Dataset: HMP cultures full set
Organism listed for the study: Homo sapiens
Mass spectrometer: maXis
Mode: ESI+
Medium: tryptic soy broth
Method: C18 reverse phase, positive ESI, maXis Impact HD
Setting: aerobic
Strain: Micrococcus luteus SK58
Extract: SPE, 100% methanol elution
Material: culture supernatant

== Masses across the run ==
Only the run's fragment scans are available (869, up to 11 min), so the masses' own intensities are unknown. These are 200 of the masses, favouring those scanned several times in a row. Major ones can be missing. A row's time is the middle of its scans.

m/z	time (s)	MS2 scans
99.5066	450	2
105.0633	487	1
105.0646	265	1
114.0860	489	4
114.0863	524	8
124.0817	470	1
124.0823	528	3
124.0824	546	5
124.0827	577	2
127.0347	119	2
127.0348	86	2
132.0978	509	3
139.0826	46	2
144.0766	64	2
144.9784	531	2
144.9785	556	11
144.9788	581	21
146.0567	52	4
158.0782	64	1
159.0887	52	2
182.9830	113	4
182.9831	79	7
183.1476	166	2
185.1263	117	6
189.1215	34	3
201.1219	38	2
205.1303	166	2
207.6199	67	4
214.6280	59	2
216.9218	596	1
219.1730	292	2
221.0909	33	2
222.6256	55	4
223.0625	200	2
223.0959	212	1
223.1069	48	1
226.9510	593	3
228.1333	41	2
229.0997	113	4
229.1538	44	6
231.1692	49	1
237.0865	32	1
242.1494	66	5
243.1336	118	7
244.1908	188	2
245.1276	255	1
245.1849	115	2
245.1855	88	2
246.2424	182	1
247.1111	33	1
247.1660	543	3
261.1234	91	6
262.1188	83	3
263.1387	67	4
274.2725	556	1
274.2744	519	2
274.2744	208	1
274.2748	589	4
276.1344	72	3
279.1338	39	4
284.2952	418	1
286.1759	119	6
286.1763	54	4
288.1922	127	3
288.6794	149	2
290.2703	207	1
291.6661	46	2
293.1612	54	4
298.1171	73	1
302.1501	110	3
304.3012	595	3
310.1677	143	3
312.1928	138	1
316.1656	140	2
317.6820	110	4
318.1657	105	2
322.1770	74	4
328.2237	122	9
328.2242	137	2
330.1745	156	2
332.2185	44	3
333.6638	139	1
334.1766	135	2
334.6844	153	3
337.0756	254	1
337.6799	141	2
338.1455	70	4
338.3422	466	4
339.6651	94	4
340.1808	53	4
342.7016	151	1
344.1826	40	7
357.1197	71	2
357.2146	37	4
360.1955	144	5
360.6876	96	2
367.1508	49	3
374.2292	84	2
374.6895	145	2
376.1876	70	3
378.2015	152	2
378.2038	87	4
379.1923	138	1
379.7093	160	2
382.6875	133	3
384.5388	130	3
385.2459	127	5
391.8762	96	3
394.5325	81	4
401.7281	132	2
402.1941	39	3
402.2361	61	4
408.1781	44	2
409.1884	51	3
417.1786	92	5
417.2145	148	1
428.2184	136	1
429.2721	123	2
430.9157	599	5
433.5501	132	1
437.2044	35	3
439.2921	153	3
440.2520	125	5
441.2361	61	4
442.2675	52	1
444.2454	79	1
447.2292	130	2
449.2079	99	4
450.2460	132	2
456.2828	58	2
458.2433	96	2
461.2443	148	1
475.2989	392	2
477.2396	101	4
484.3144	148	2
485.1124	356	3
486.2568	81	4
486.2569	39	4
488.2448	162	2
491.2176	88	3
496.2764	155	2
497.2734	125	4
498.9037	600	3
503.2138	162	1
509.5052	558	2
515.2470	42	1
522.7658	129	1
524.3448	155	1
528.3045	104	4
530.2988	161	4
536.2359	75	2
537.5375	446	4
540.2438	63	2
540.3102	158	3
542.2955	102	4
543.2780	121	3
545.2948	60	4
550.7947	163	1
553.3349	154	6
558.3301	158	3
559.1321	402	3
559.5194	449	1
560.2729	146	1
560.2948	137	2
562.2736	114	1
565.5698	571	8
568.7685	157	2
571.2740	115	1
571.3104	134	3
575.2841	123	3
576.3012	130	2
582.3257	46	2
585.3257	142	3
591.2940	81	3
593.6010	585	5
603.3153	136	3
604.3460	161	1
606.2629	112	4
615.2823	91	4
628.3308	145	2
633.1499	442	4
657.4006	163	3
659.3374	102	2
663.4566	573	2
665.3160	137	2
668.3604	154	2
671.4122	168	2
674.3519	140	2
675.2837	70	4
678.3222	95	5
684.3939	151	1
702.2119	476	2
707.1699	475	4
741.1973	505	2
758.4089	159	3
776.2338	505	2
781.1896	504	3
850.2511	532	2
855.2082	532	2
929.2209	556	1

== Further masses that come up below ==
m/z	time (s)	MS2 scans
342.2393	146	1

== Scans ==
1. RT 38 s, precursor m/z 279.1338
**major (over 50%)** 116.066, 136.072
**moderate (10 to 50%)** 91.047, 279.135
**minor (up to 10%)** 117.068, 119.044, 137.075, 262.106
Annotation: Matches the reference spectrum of tyrosyl-proline. Formula C14H18N2O4, ion [M+H]+, structure NC(Cc1ccc(O)cc1)C(=O)N1CCCC1C(=O)O.
Assigned peaks: 119.044 C3H7N2O3+ | 262.106 C14H16NO4+ | 279.135 C14H19N2O4+ (precursor)

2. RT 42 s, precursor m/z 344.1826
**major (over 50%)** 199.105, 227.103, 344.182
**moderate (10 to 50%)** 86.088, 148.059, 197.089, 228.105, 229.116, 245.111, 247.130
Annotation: C15H26N3O6+; most likely C15H25N3O6 as [M+H]+. No structure assigned. A better scan would help confirm this.
Assigned peaks: 148.059 C5H10NO4+ | 227.103 C10H15N2O4+ | 229.116 C10H17N2O4+ | 245.111 C10H17N2O5+ | 247.130 C10H19N2O5+ | 344.182 C15H26N3O6+ (precursor)
Ranked candidates for C15H25N3O6 [M+H]+: NCCCCC(NC(=O)CCC(=O)O)C(=O)N1CCCC1C(=O)O (in silico) 6% | NCCCCC(NC(=O)C1CCCN1C(=O)CCC(=O)O)C(=O)O (in silico) 4% | none of these 90%

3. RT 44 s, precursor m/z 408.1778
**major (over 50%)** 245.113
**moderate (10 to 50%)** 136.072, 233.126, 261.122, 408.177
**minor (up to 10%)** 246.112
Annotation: [M+H]+ of C19H25N3O7; probably Tyr-Pro-Glu, NC(Cc1ccc(O)cc1)C(=O)N1CCCC1C(=O)NC(CCC(=O)O)C(=O)O or a near isomer.
Assigned peaks: 136.072 C3H10N3O3+ | 245.113 C10H17N2O5+ | 246.112 C14H16NO3+ | 261.122 C14H17N2O3+ | 408.177 C19H26N3O7+ (precursor)

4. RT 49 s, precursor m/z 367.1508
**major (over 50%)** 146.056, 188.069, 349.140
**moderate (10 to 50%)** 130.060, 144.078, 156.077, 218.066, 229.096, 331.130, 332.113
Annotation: [M+H]+ of C17H22N2O7; probably 1-beta-D-Glucopyranosyl-L-tryptophan, NC(Cc1cn(C2OC(CO)C(O)C(O)C2O)c2ccccc12)C(=O)O or a near isomer.
Assigned peaks: 188.069 C11H10NO2+ | 218.066 C8H12NO6+ | 229.096 C13H13N2O2+ | 331.130 C17H19N2O5+ | 332.113 C17H18NO6+ | 349.140 C17H21N2O6+

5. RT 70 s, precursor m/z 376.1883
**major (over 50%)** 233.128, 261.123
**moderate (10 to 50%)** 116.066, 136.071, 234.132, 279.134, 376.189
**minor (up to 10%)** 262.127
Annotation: [M+H]+ of C19H25N3O5; probably Pro-Tyr-Pro, O=C(NC(Cc1ccc(O)cc1)C(=O)N1CCCC1C(=O)O)C1CCCN1 or a near isomer.
Assigned peaks: 136.071 C3H10N3O3+ | 233.128 C13H17N2O2+ | 261.123 C14H17N2O3+ | 279.134 C14H19N2O4+ | 376.189 C19H26N3O5+ (precursor)

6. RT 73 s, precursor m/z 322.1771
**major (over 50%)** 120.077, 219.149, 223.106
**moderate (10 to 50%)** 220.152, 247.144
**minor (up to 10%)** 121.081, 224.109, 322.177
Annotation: [M+H]+ of C16H23N3O4; probably Val-Phe-Gly, CC(C)C(N)C(=O)NC(Cc1ccccc1)C(=O)NCC(=O)O or a near isomer.
Assigned peaks: 120.077 C3H10N3O2+ | 219.149 C13H19N2O+ | 223.106 C11H15N2O3+ | 247.144 C14H19N2O2+ | 322.177 C16H24N3O4+ (precursor)

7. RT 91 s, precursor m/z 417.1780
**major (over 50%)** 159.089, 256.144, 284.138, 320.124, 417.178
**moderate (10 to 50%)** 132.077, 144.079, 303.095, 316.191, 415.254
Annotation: [M+H]+ of C20H24N4O6; probably O=C(O)CC(NC(=O)C(Cc1c[nH]c2ccccc12)NC(=O)C1CCCN1)C(=O)O or a near isomer.
Assigned peaks: 132.077 C4H10N3O2+ | 144.079 C10H10N+ | 256.144 C15H18N3O+ | 284.138 C16H18N3O2+ | 303.095 C15H15N2O5+ | 320.124 C15H18N3O5+ | 417.178 C20H25N4O6+ (precursor)

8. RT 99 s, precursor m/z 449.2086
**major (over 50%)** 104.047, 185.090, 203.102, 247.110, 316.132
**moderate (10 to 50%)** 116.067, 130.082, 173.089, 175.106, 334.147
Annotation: [M+H]+ of C18H32N4O7S; a weak lead is CSCCC(NC(=O)C(NC(=O)C(N)C(C)O)C(C)O)C(=O)N1CCCC1C(=O)O or something close to it. Class: Carboxylic acids and derivatives.
Assigned peaks: 175.106 C7H15N2O3+ | 203.102 C8H15N2O4+ | 247.110 C10H19N2O3S+ | 316.132 C13H22N3O4S+

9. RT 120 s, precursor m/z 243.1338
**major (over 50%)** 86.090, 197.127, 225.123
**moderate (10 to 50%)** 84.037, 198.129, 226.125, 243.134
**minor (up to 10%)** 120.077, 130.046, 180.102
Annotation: C11H19N2O4+; most likely C11H18N2O4 as [M+H]+. No structure assigned.
Assigned peaks: 180.102 C10H14NO2+ | 197.127 C10H17N2O2+ | 225.123 C11H17N2O3+ | 243.134 C11H19N2O4+ (precursor)

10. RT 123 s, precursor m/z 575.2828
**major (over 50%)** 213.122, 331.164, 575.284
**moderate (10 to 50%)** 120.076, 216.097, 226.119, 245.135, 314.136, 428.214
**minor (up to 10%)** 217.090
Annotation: [M+H]+ of C27H38N6O8; a weak lead is NC(=O)CCC(NC(=O)C1CCCN1C(=O)C1CCCN1C(=O)C(N)Cc1ccccc1)C(=O)NC(CO)C(=O)O or something close to it. A better scan would help confirm this.
Assigned peaks: 120.076 C3H10N3O2+ | 213.122 C10H17N2O3+ | 216.097 C8H14N3O4+ | 245.135 C8H17N6O3+ | 331.164 C18H23N2O4+ | 575.284 C27H39N6O8+ (precursor)

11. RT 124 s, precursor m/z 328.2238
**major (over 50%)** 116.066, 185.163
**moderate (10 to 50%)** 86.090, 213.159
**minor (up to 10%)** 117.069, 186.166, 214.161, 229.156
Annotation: C16H30N3O4+; most likely C16H29N3O4 as [M+H]+. No structure assigned. A better scan would help confirm this.
Assigned peaks: 185.163 C10H21N2O+ | 213.159 C11H21N2O2+
Ranked candidates for C16H29N3O4 [M+H]+: Val-Leu-Pro, CC(C)CC(NC(=O)C(N)C(C)C)C(=O)N1CCCC1C(=O)O 4% | Val-Ile-Pro, CCC(C)C(NC(=O)C(N)C(C)C)C(=O)N1CCCC1C(=O)O 4% | Ile-Val-Pro, CCC(C)C(N)C(=O)NC(C(=O)N1CCCC1C(=O)O)C(C)C 3% | Leu-Val-Pro, CC(C)CC(N)C(=O)NC(C(=O)N1CCCC1C(=O)O)C(C)C 3% | none of these 86%

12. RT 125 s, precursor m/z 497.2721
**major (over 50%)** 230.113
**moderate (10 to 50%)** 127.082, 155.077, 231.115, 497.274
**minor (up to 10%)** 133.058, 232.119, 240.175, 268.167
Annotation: [M+H]+ of C22H36N6O7; a weak lead is CCC(C)C(NC(=O)C1CCCN1C(=O)CN)C(=O)N1CCCC1C(=O)NC(CC(N)=O)C(=O)O or something close to it. Class: Polypeptides.
Assigned peaks: 230.113 C9H16N3O4+ | 240.175 C17H22N+ | 497.274 C22H37N6O7+ (precursor)

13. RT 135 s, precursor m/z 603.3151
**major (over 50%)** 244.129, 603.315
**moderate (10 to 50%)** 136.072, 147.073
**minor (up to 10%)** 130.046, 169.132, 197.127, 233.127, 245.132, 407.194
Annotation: [M+H]+ of C29H42N6O8; probably CC(C)C(N)C(=O)N1CCCC1C(=O)NC(Cc1ccc(O)cc1)C(=O)N1CCCC1C(=O)NC(CCC(N)=O)C(=O)O or a near isomer.
Assigned peaks: 136.072 C3H10N3O3+ | 197.127 C10H17N2O2+ | 233.127 C13H17N2O2+ | 244.129 C10H18N3O4+ | 603.315 C29H43N6O8+ (precursor)

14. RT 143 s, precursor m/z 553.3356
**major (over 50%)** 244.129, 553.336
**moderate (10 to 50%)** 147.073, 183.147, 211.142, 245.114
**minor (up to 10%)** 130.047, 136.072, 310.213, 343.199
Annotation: [M+H]+ of C26H44N6O7; a weak lead is CC(C)CC(N)C(=O)N1CCCC1C(=O)NC(C(=O)N1CCCC1C(=O)NC(CCC(N)=O)C(=O)O)C(C)C or something close to it.
Assigned peaks: 136.072 C3H10N3O3+ | 244.129 C10H18N3O4+ | 553.336 C26H45N6O7+ (precursor)

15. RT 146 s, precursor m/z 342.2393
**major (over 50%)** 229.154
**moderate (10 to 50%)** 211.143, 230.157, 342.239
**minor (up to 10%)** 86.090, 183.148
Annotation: [M+H]+ of C17H31N3O4: diprotin A, CCC(C)C(N)C(=O)N1CCCC1C(=O)NC(C(=O)O)C(C)CC, or an isomer much like it.
Assigned peaks: 183.148 C10H19N2O+ | 211.143 C11H19N2O2+ | 229.154 C11H21N2O3+ | 342.239 C17H32N3O4+ (precursor)
Ranked candidates for C17H31N3O4 [M+H]+: diprotin A, CCC(C)C(N)C(=O)N1CCCC1C(=O)NC(C(=O)O)C(C)CC 40% | Ile-Pro-Leu, CCC(C)C(N)C(=O)N1CCCC1C(=O)NC(CC(C)C)C(=O)O 6% | Leu-Pro-Ile, CCC(C)C(NC(=O)C1CCCN1C(=O)C(N)CC(C)C)C(=O)O 5% | none of these 49%

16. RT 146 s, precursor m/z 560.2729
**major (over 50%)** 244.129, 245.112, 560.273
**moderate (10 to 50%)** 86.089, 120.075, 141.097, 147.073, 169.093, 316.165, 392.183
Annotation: [M+H]+ of C27H37N5O8; a weak lead is CC(N)C(=O)N1CCCC1C(=O)NC(Cc1ccccc1)C(=O)N1CCCC1C(=O)NC(CCC(=O)O)C(=O)O or something close to it. A better scan would help confirm this.
Assigned peaks: 120.075 C3H10N3O2+ | 244.129 C10H18N3O4+ | 245.112 C10H17N2O5+ | 316.165 C17H22N3O3+ | 560.273 C27H38N5O8+ (precursor)

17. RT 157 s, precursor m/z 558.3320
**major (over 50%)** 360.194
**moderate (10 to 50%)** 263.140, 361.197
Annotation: [M+H]+ of C29H43N5O6; probably CC(C)C(N)C(=O)NC(C(=O)N1CCCC1C(=O)N1CCCC1C(=O)NC(Cc1ccccc1)C(=O)O)C(C)C or a near isomer.
Assigned peaks: 263.140 C14H19N2O3+ | 360.194 C21H28O5+•

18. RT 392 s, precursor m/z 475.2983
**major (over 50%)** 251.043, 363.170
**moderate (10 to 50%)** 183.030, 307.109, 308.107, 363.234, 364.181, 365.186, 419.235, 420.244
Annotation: Tentatively bis(2,4-ditert-butylphenyl) hydrogen phosphate, CC(C)(C)c1ccc(OP(=O)(O)Oc2ccc(C(C)(C)C)cc2C(C)(C)C)c(C(C)(C)C)c1 (C28H43O4P, [M+H]+). A better scan would help confirm this.
Assigned peaks: 307.109 C16H20O4P+ | 363.170 C20H28O4P+ | 364.181 C20H29O4P+• | 365.186 C20H30O4P+ | 419.235 C24H36O4P+ | 420.244 C24H37O4P+•
Ranked candidates for C28H43O4P [M+H]+: bis(2,4-ditert-butylphenyl) hydrogen phosphate, CC(C)(C)c1ccc(OP(=O)(O)Oc2ccc(C(C)(C)C)cc2C(C)(C)C)c(C(C)(C)C)c1 53% | bis(3,5-ditert-butylphenyl) hydrogen phosphate, CC(C)(C)c1cc(OP(=O)(O)Oc2cc(C(C)(C)C)cc(C(C)(C)C)c2)cc(C(C)(C)C)c1 3% | none of these 44%

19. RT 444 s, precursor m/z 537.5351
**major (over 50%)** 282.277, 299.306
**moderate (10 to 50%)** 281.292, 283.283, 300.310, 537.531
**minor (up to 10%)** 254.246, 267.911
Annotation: [M+H]+ of C34H68N2O2; a weak lead is N-[2-(hexadecanoylamino)ethyl]hexadecanamide, CCCCCCCCCCCCCCCC(=O)NCCNC(=O)CCCCCCCCCCCCCCC or something close to it. A better scan would help confirm this.
Assigned peaks: 254.246 C16H32NO+ | 282.277 C18H36NO+ | 299.306 C18H39N2O+ | 537.531 C34H69N2O2+ (precursor)

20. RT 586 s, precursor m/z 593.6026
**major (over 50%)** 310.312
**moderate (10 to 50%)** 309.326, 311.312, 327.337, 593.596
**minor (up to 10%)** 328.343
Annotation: [M+H]+ of C38H76N2O2; probably CCCCCCCCCCCCCCCCCC(=O)NCCNC(=O)CCCCCCCCCCCCCCCCC or a near isomer.
Assigned peaks: 309.326 C20H41N2+ | 310.312 C20H40NO+ | 327.337 C20H43N2O+ | 593.596 C38H77N2O2+ (precursor)

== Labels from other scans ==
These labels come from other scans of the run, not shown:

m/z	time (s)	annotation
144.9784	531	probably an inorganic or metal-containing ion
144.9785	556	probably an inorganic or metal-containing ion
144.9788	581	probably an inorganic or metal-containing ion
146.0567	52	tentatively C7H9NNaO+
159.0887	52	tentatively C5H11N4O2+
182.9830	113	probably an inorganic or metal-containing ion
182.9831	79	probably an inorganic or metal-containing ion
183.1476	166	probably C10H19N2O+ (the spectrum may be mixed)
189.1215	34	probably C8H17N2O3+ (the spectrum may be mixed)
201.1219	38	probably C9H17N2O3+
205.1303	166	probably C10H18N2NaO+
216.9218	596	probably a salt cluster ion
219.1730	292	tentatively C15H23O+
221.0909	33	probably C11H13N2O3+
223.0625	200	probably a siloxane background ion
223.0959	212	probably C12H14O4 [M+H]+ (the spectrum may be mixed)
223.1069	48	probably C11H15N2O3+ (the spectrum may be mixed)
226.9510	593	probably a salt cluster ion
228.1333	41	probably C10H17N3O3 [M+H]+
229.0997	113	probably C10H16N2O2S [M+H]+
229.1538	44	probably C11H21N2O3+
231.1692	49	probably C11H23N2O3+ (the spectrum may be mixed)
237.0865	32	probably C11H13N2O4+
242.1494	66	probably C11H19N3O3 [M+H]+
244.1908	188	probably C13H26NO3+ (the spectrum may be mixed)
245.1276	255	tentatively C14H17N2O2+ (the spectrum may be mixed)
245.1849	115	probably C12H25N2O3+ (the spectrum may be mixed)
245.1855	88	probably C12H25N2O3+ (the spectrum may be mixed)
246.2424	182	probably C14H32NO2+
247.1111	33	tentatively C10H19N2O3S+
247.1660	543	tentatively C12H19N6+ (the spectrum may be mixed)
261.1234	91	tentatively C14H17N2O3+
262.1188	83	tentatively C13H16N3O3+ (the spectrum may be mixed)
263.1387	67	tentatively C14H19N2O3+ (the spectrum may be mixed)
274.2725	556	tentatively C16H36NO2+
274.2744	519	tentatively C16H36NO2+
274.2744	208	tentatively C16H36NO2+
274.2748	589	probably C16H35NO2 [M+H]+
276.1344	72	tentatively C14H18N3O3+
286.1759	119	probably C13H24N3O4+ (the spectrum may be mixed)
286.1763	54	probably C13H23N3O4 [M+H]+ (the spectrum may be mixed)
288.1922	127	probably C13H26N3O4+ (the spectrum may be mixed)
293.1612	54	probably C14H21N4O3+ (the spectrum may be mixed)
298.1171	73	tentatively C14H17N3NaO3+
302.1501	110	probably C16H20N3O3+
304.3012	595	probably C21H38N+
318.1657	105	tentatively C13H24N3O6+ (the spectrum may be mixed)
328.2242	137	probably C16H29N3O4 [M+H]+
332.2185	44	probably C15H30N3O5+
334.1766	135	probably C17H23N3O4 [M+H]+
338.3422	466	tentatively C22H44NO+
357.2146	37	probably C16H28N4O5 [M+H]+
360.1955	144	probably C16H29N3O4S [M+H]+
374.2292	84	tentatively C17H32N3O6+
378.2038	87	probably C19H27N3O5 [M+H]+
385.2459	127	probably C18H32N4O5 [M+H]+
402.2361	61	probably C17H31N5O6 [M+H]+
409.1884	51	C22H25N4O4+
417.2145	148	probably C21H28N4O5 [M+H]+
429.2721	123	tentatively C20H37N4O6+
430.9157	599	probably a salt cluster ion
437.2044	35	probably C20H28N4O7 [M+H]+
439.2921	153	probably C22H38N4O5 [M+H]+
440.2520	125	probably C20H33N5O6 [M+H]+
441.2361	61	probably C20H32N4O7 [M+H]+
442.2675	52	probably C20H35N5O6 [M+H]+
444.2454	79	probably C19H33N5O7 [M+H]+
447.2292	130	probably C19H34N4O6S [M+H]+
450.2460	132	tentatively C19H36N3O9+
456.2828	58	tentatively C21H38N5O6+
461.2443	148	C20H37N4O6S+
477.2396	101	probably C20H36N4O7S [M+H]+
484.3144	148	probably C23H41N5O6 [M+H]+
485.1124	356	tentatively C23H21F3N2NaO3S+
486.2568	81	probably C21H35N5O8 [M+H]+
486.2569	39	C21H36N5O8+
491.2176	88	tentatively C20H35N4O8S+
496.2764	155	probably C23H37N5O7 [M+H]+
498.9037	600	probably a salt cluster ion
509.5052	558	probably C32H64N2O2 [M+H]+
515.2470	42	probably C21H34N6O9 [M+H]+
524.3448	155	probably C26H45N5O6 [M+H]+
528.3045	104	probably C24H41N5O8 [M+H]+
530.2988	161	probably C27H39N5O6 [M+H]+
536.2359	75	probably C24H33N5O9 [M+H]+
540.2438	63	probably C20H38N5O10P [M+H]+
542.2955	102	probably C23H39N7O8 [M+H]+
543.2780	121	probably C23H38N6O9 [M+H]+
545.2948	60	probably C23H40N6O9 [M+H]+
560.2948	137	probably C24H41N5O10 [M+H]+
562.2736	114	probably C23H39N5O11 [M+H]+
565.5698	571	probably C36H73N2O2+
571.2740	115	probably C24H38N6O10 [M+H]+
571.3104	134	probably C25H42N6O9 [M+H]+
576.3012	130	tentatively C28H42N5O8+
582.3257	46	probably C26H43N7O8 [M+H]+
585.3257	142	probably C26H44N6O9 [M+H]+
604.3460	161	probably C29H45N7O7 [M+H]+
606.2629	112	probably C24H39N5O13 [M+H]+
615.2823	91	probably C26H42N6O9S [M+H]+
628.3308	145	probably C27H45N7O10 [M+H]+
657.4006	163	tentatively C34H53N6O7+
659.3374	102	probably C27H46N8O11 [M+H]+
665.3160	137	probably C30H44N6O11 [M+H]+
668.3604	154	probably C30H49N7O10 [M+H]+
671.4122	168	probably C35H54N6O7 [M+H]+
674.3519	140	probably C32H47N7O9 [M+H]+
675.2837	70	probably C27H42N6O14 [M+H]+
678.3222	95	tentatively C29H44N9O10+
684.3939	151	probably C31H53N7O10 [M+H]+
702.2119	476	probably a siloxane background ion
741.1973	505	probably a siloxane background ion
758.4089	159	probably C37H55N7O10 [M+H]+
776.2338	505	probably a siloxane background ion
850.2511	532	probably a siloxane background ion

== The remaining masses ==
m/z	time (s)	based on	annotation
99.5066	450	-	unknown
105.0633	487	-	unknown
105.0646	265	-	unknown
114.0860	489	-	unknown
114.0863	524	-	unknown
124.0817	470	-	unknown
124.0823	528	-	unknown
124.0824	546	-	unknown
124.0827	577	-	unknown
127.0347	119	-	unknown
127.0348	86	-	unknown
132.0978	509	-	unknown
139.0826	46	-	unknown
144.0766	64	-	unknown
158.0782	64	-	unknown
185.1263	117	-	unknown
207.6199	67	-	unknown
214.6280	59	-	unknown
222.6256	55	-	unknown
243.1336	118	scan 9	probably C11H18N2O4 [M+H]+
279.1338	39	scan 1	putatively tyrosyl-proline, C14H18N2O4 [M+H]+
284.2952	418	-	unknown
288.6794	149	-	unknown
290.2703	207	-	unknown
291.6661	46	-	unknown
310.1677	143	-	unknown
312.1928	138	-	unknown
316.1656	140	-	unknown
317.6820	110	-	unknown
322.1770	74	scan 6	likely Val-Phe-Gly or an isomer, C16H23N3O4 [M+H]+
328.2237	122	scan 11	probably C16H29N3O4 [M+H]+
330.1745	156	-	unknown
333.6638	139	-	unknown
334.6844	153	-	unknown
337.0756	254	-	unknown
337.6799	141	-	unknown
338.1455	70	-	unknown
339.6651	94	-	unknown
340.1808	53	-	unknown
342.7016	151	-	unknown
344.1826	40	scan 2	probably C15H25N3O6 [M+H]+
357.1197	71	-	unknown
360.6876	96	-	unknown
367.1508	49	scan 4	likely 1-beta-D-Glucopyranosyl-L-tryptophan or an isomer, C17H22N2O7 [M+H]+
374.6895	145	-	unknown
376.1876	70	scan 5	likely Pro-Tyr-Pro or an isomer, C19H25N3O5 [M+H]+
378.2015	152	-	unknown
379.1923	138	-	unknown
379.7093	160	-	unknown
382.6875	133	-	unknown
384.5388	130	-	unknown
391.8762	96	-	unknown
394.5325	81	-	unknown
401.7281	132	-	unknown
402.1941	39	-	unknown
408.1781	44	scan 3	likely Tyr-Pro-Glu or an isomer, C19H25N3O7 [M+H]+
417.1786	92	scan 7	likely O=C(O)CC(NC(=O)C(Cc1c[nH]c2ccccc12)NC(=O)C1CCCN1)C(=O)O or an isomer, C20H24N4O6 [M+H]+
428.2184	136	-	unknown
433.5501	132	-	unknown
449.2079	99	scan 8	tentatively CSCCC(NC(=O)C(NC(=O)C(N)C(C)O)C(C)O)C(=O)N1CCCC1C(=O)O or an isomer, C18H32N4O7S [M+H]+
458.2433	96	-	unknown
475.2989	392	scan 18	tentatively bis(2,4-ditert-butylphenyl) hydrogen phosphate, C28H43O4P [M+H]+, usually a lab contaminant
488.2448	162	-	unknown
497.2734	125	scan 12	tentatively CCC(C)C(NC(=O)C1CCCN1C(=O)CN)C(=O)N1CCCC1C(=O)NC(CC(N)=O)C(=O)O or an isomer, C22H36N6O7 [M+H]+
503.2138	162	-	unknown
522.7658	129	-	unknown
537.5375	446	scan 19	tentatively N-[2-(hexadecanoylamino)ethyl]hexadecanamide or an isomer, C34H68N2O2 [M+H]+, usually a lab contaminant
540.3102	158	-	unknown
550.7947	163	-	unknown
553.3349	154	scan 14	tentatively CC(C)CC(N)C(=O)N1CCCC1C(=O)NC(C(=O)N1CCCC1C(=O)NC(CCC(N)=O)C(=O)O)C(C)C or an isomer, C26H44N6O7 [M+H]+
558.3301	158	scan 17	likely CC(C)C(N)C(=O)NC(C(=O)N1CCCC1C(=O)N1CCCC1C(=O)NC(Cc1ccccc1)C(=O)O)C(C)C or an isomer, C29H43N5O6 [M+H]+
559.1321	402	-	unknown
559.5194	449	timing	probably [M+Na]+ of the molecule that gives 537.5375 (tentatively N-[2-(hexadecanoylamino)ethyl]hexadecanamide or an isomer), usually a lab contaminant
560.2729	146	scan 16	tentatively CC(N)C(=O)N1CCCC1C(=O)NC(Cc1ccccc1)C(=O)N1CCCC1C(=O)NC(CCC(=O)O)C(=O)O or an isomer, C27H37N5O8 [M+H]+
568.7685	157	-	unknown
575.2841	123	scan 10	tentatively NC(=O)CCC(NC(=O)C1CCCN1C(=O)C1CCCN1C(=O)C(N)Cc1ccccc1)C(=O)NC(CO)C(=O)O or an isomer, C27H38N6O8 [M+H]+
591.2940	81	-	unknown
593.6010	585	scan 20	likely CCCCCCCCCCCCCCCCCC(=O)NCCNC(=O)CCCCCCCCCCCCCCCCC or an isomer, C38H76N2O2 [M+H]+, usually a lab contaminant
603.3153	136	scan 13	likely CC(C)C(N)C(=O)N1CCCC1C(=O)NC(Cc1ccc(O)cc1)C(=O)N1CCCC1C(=O)NC(CCC(N)=O)C(=O)O or an isomer, C29H42N6O8 [M+H]+
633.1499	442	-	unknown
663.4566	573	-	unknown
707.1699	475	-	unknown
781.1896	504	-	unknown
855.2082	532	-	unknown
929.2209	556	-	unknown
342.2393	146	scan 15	diprotin A or an isomer, C17H31N3O4 [M+H]+

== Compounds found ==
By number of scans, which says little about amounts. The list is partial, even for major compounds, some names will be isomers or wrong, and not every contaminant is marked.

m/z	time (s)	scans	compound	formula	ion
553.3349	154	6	tentatively CC(C)CC(N)C(=O)N1CCCC1C(=O)NC(C(=O)N1CCCC1C(=O)NC(CCC(N)=O)C(=O)O)C(C)C or an isomer	C26H44N6O7	[M+H]+
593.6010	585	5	likely CCCCCCCCCCCCCCCCCC(=O)NCCNC(=O)CCCCCCCCCCCCCCCCC or an isomer, usually a lab contaminant	C38H76N2O2	[M+H]+
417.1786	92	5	likely O=C(O)CC(NC(=O)C(Cc1c[nH]c2ccccc12)NC(=O)C1CCCN1)C(=O)O or an isomer	C20H24N4O6	[M+H]+
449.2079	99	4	tentatively CSCCC(NC(=O)C(NC(=O)C(N)C(C)O)C(C)O)C(=O)N1CCCC1C(=O)O or an isomer	C18H32N4O7S	[M+H]+
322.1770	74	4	likely Val-Phe-Gly or an isomer	C16H23N3O4	[M+H]+
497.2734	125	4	tentatively CCC(C)C(NC(=O)C1CCCN1C(=O)CN)C(=O)N1CCCC1C(=O)NC(CC(N)=O)C(=O)O or an isomer	C22H36N6O7	[M+H]+
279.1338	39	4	putatively tyrosyl-proline	C14H18N2O4	[M+H]+
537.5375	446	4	tentatively N-[2-(hexadecanoylamino)ethyl]hexadecanamide or an isomer, usually a lab contaminant	C34H68N2O2	[M+H]+
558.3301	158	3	likely CC(C)C(N)C(=O)NC(C(=O)N1CCCC1C(=O)N1CCCC1C(=O)NC(Cc1ccccc1)C(=O)O)C(C)C or an isomer	C29H43N5O6	[M+H]+
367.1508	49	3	likely 1-beta-D-Glucopyranosyl-L-tryptophan or an isomer	C17H22N2O7	[M+H]+
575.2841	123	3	tentatively NC(=O)CCC(NC(=O)C1CCCN1C(=O)C1CCCN1C(=O)C(N)Cc1ccccc1)C(=O)NC(CO)C(=O)O or an isomer	C27H38N6O8	[M+H]+
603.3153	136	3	likely CC(C)C(N)C(=O)N1CCCC1C(=O)NC(Cc1ccc(O)cc1)C(=O)N1CCCC1C(=O)NC(CCC(N)=O)C(=O)O or an isomer	C29H42N6O8	[M+H]+
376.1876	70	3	likely Pro-Tyr-Pro or an isomer	C19H25N3O5	[M+H]+
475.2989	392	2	tentatively bis(2,4-ditert-butylphenyl) hydrogen phosphate, usually a lab contaminant	C28H43O4P	[M+H]+
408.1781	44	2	likely Tyr-Pro-Glu or an isomer	C19H25N3O7	[M+H]+
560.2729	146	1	tentatively CC(N)C(=O)N1CCCC1C(=O)NC(Cc1ccccc1)C(=O)N1CCCC1C(=O)NC(CCC(=O)O)C(=O)O or an isomer	C27H37N5O8	[M+H]+
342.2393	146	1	diprotin A or an isomer	C17H31N3O4	[M+H]+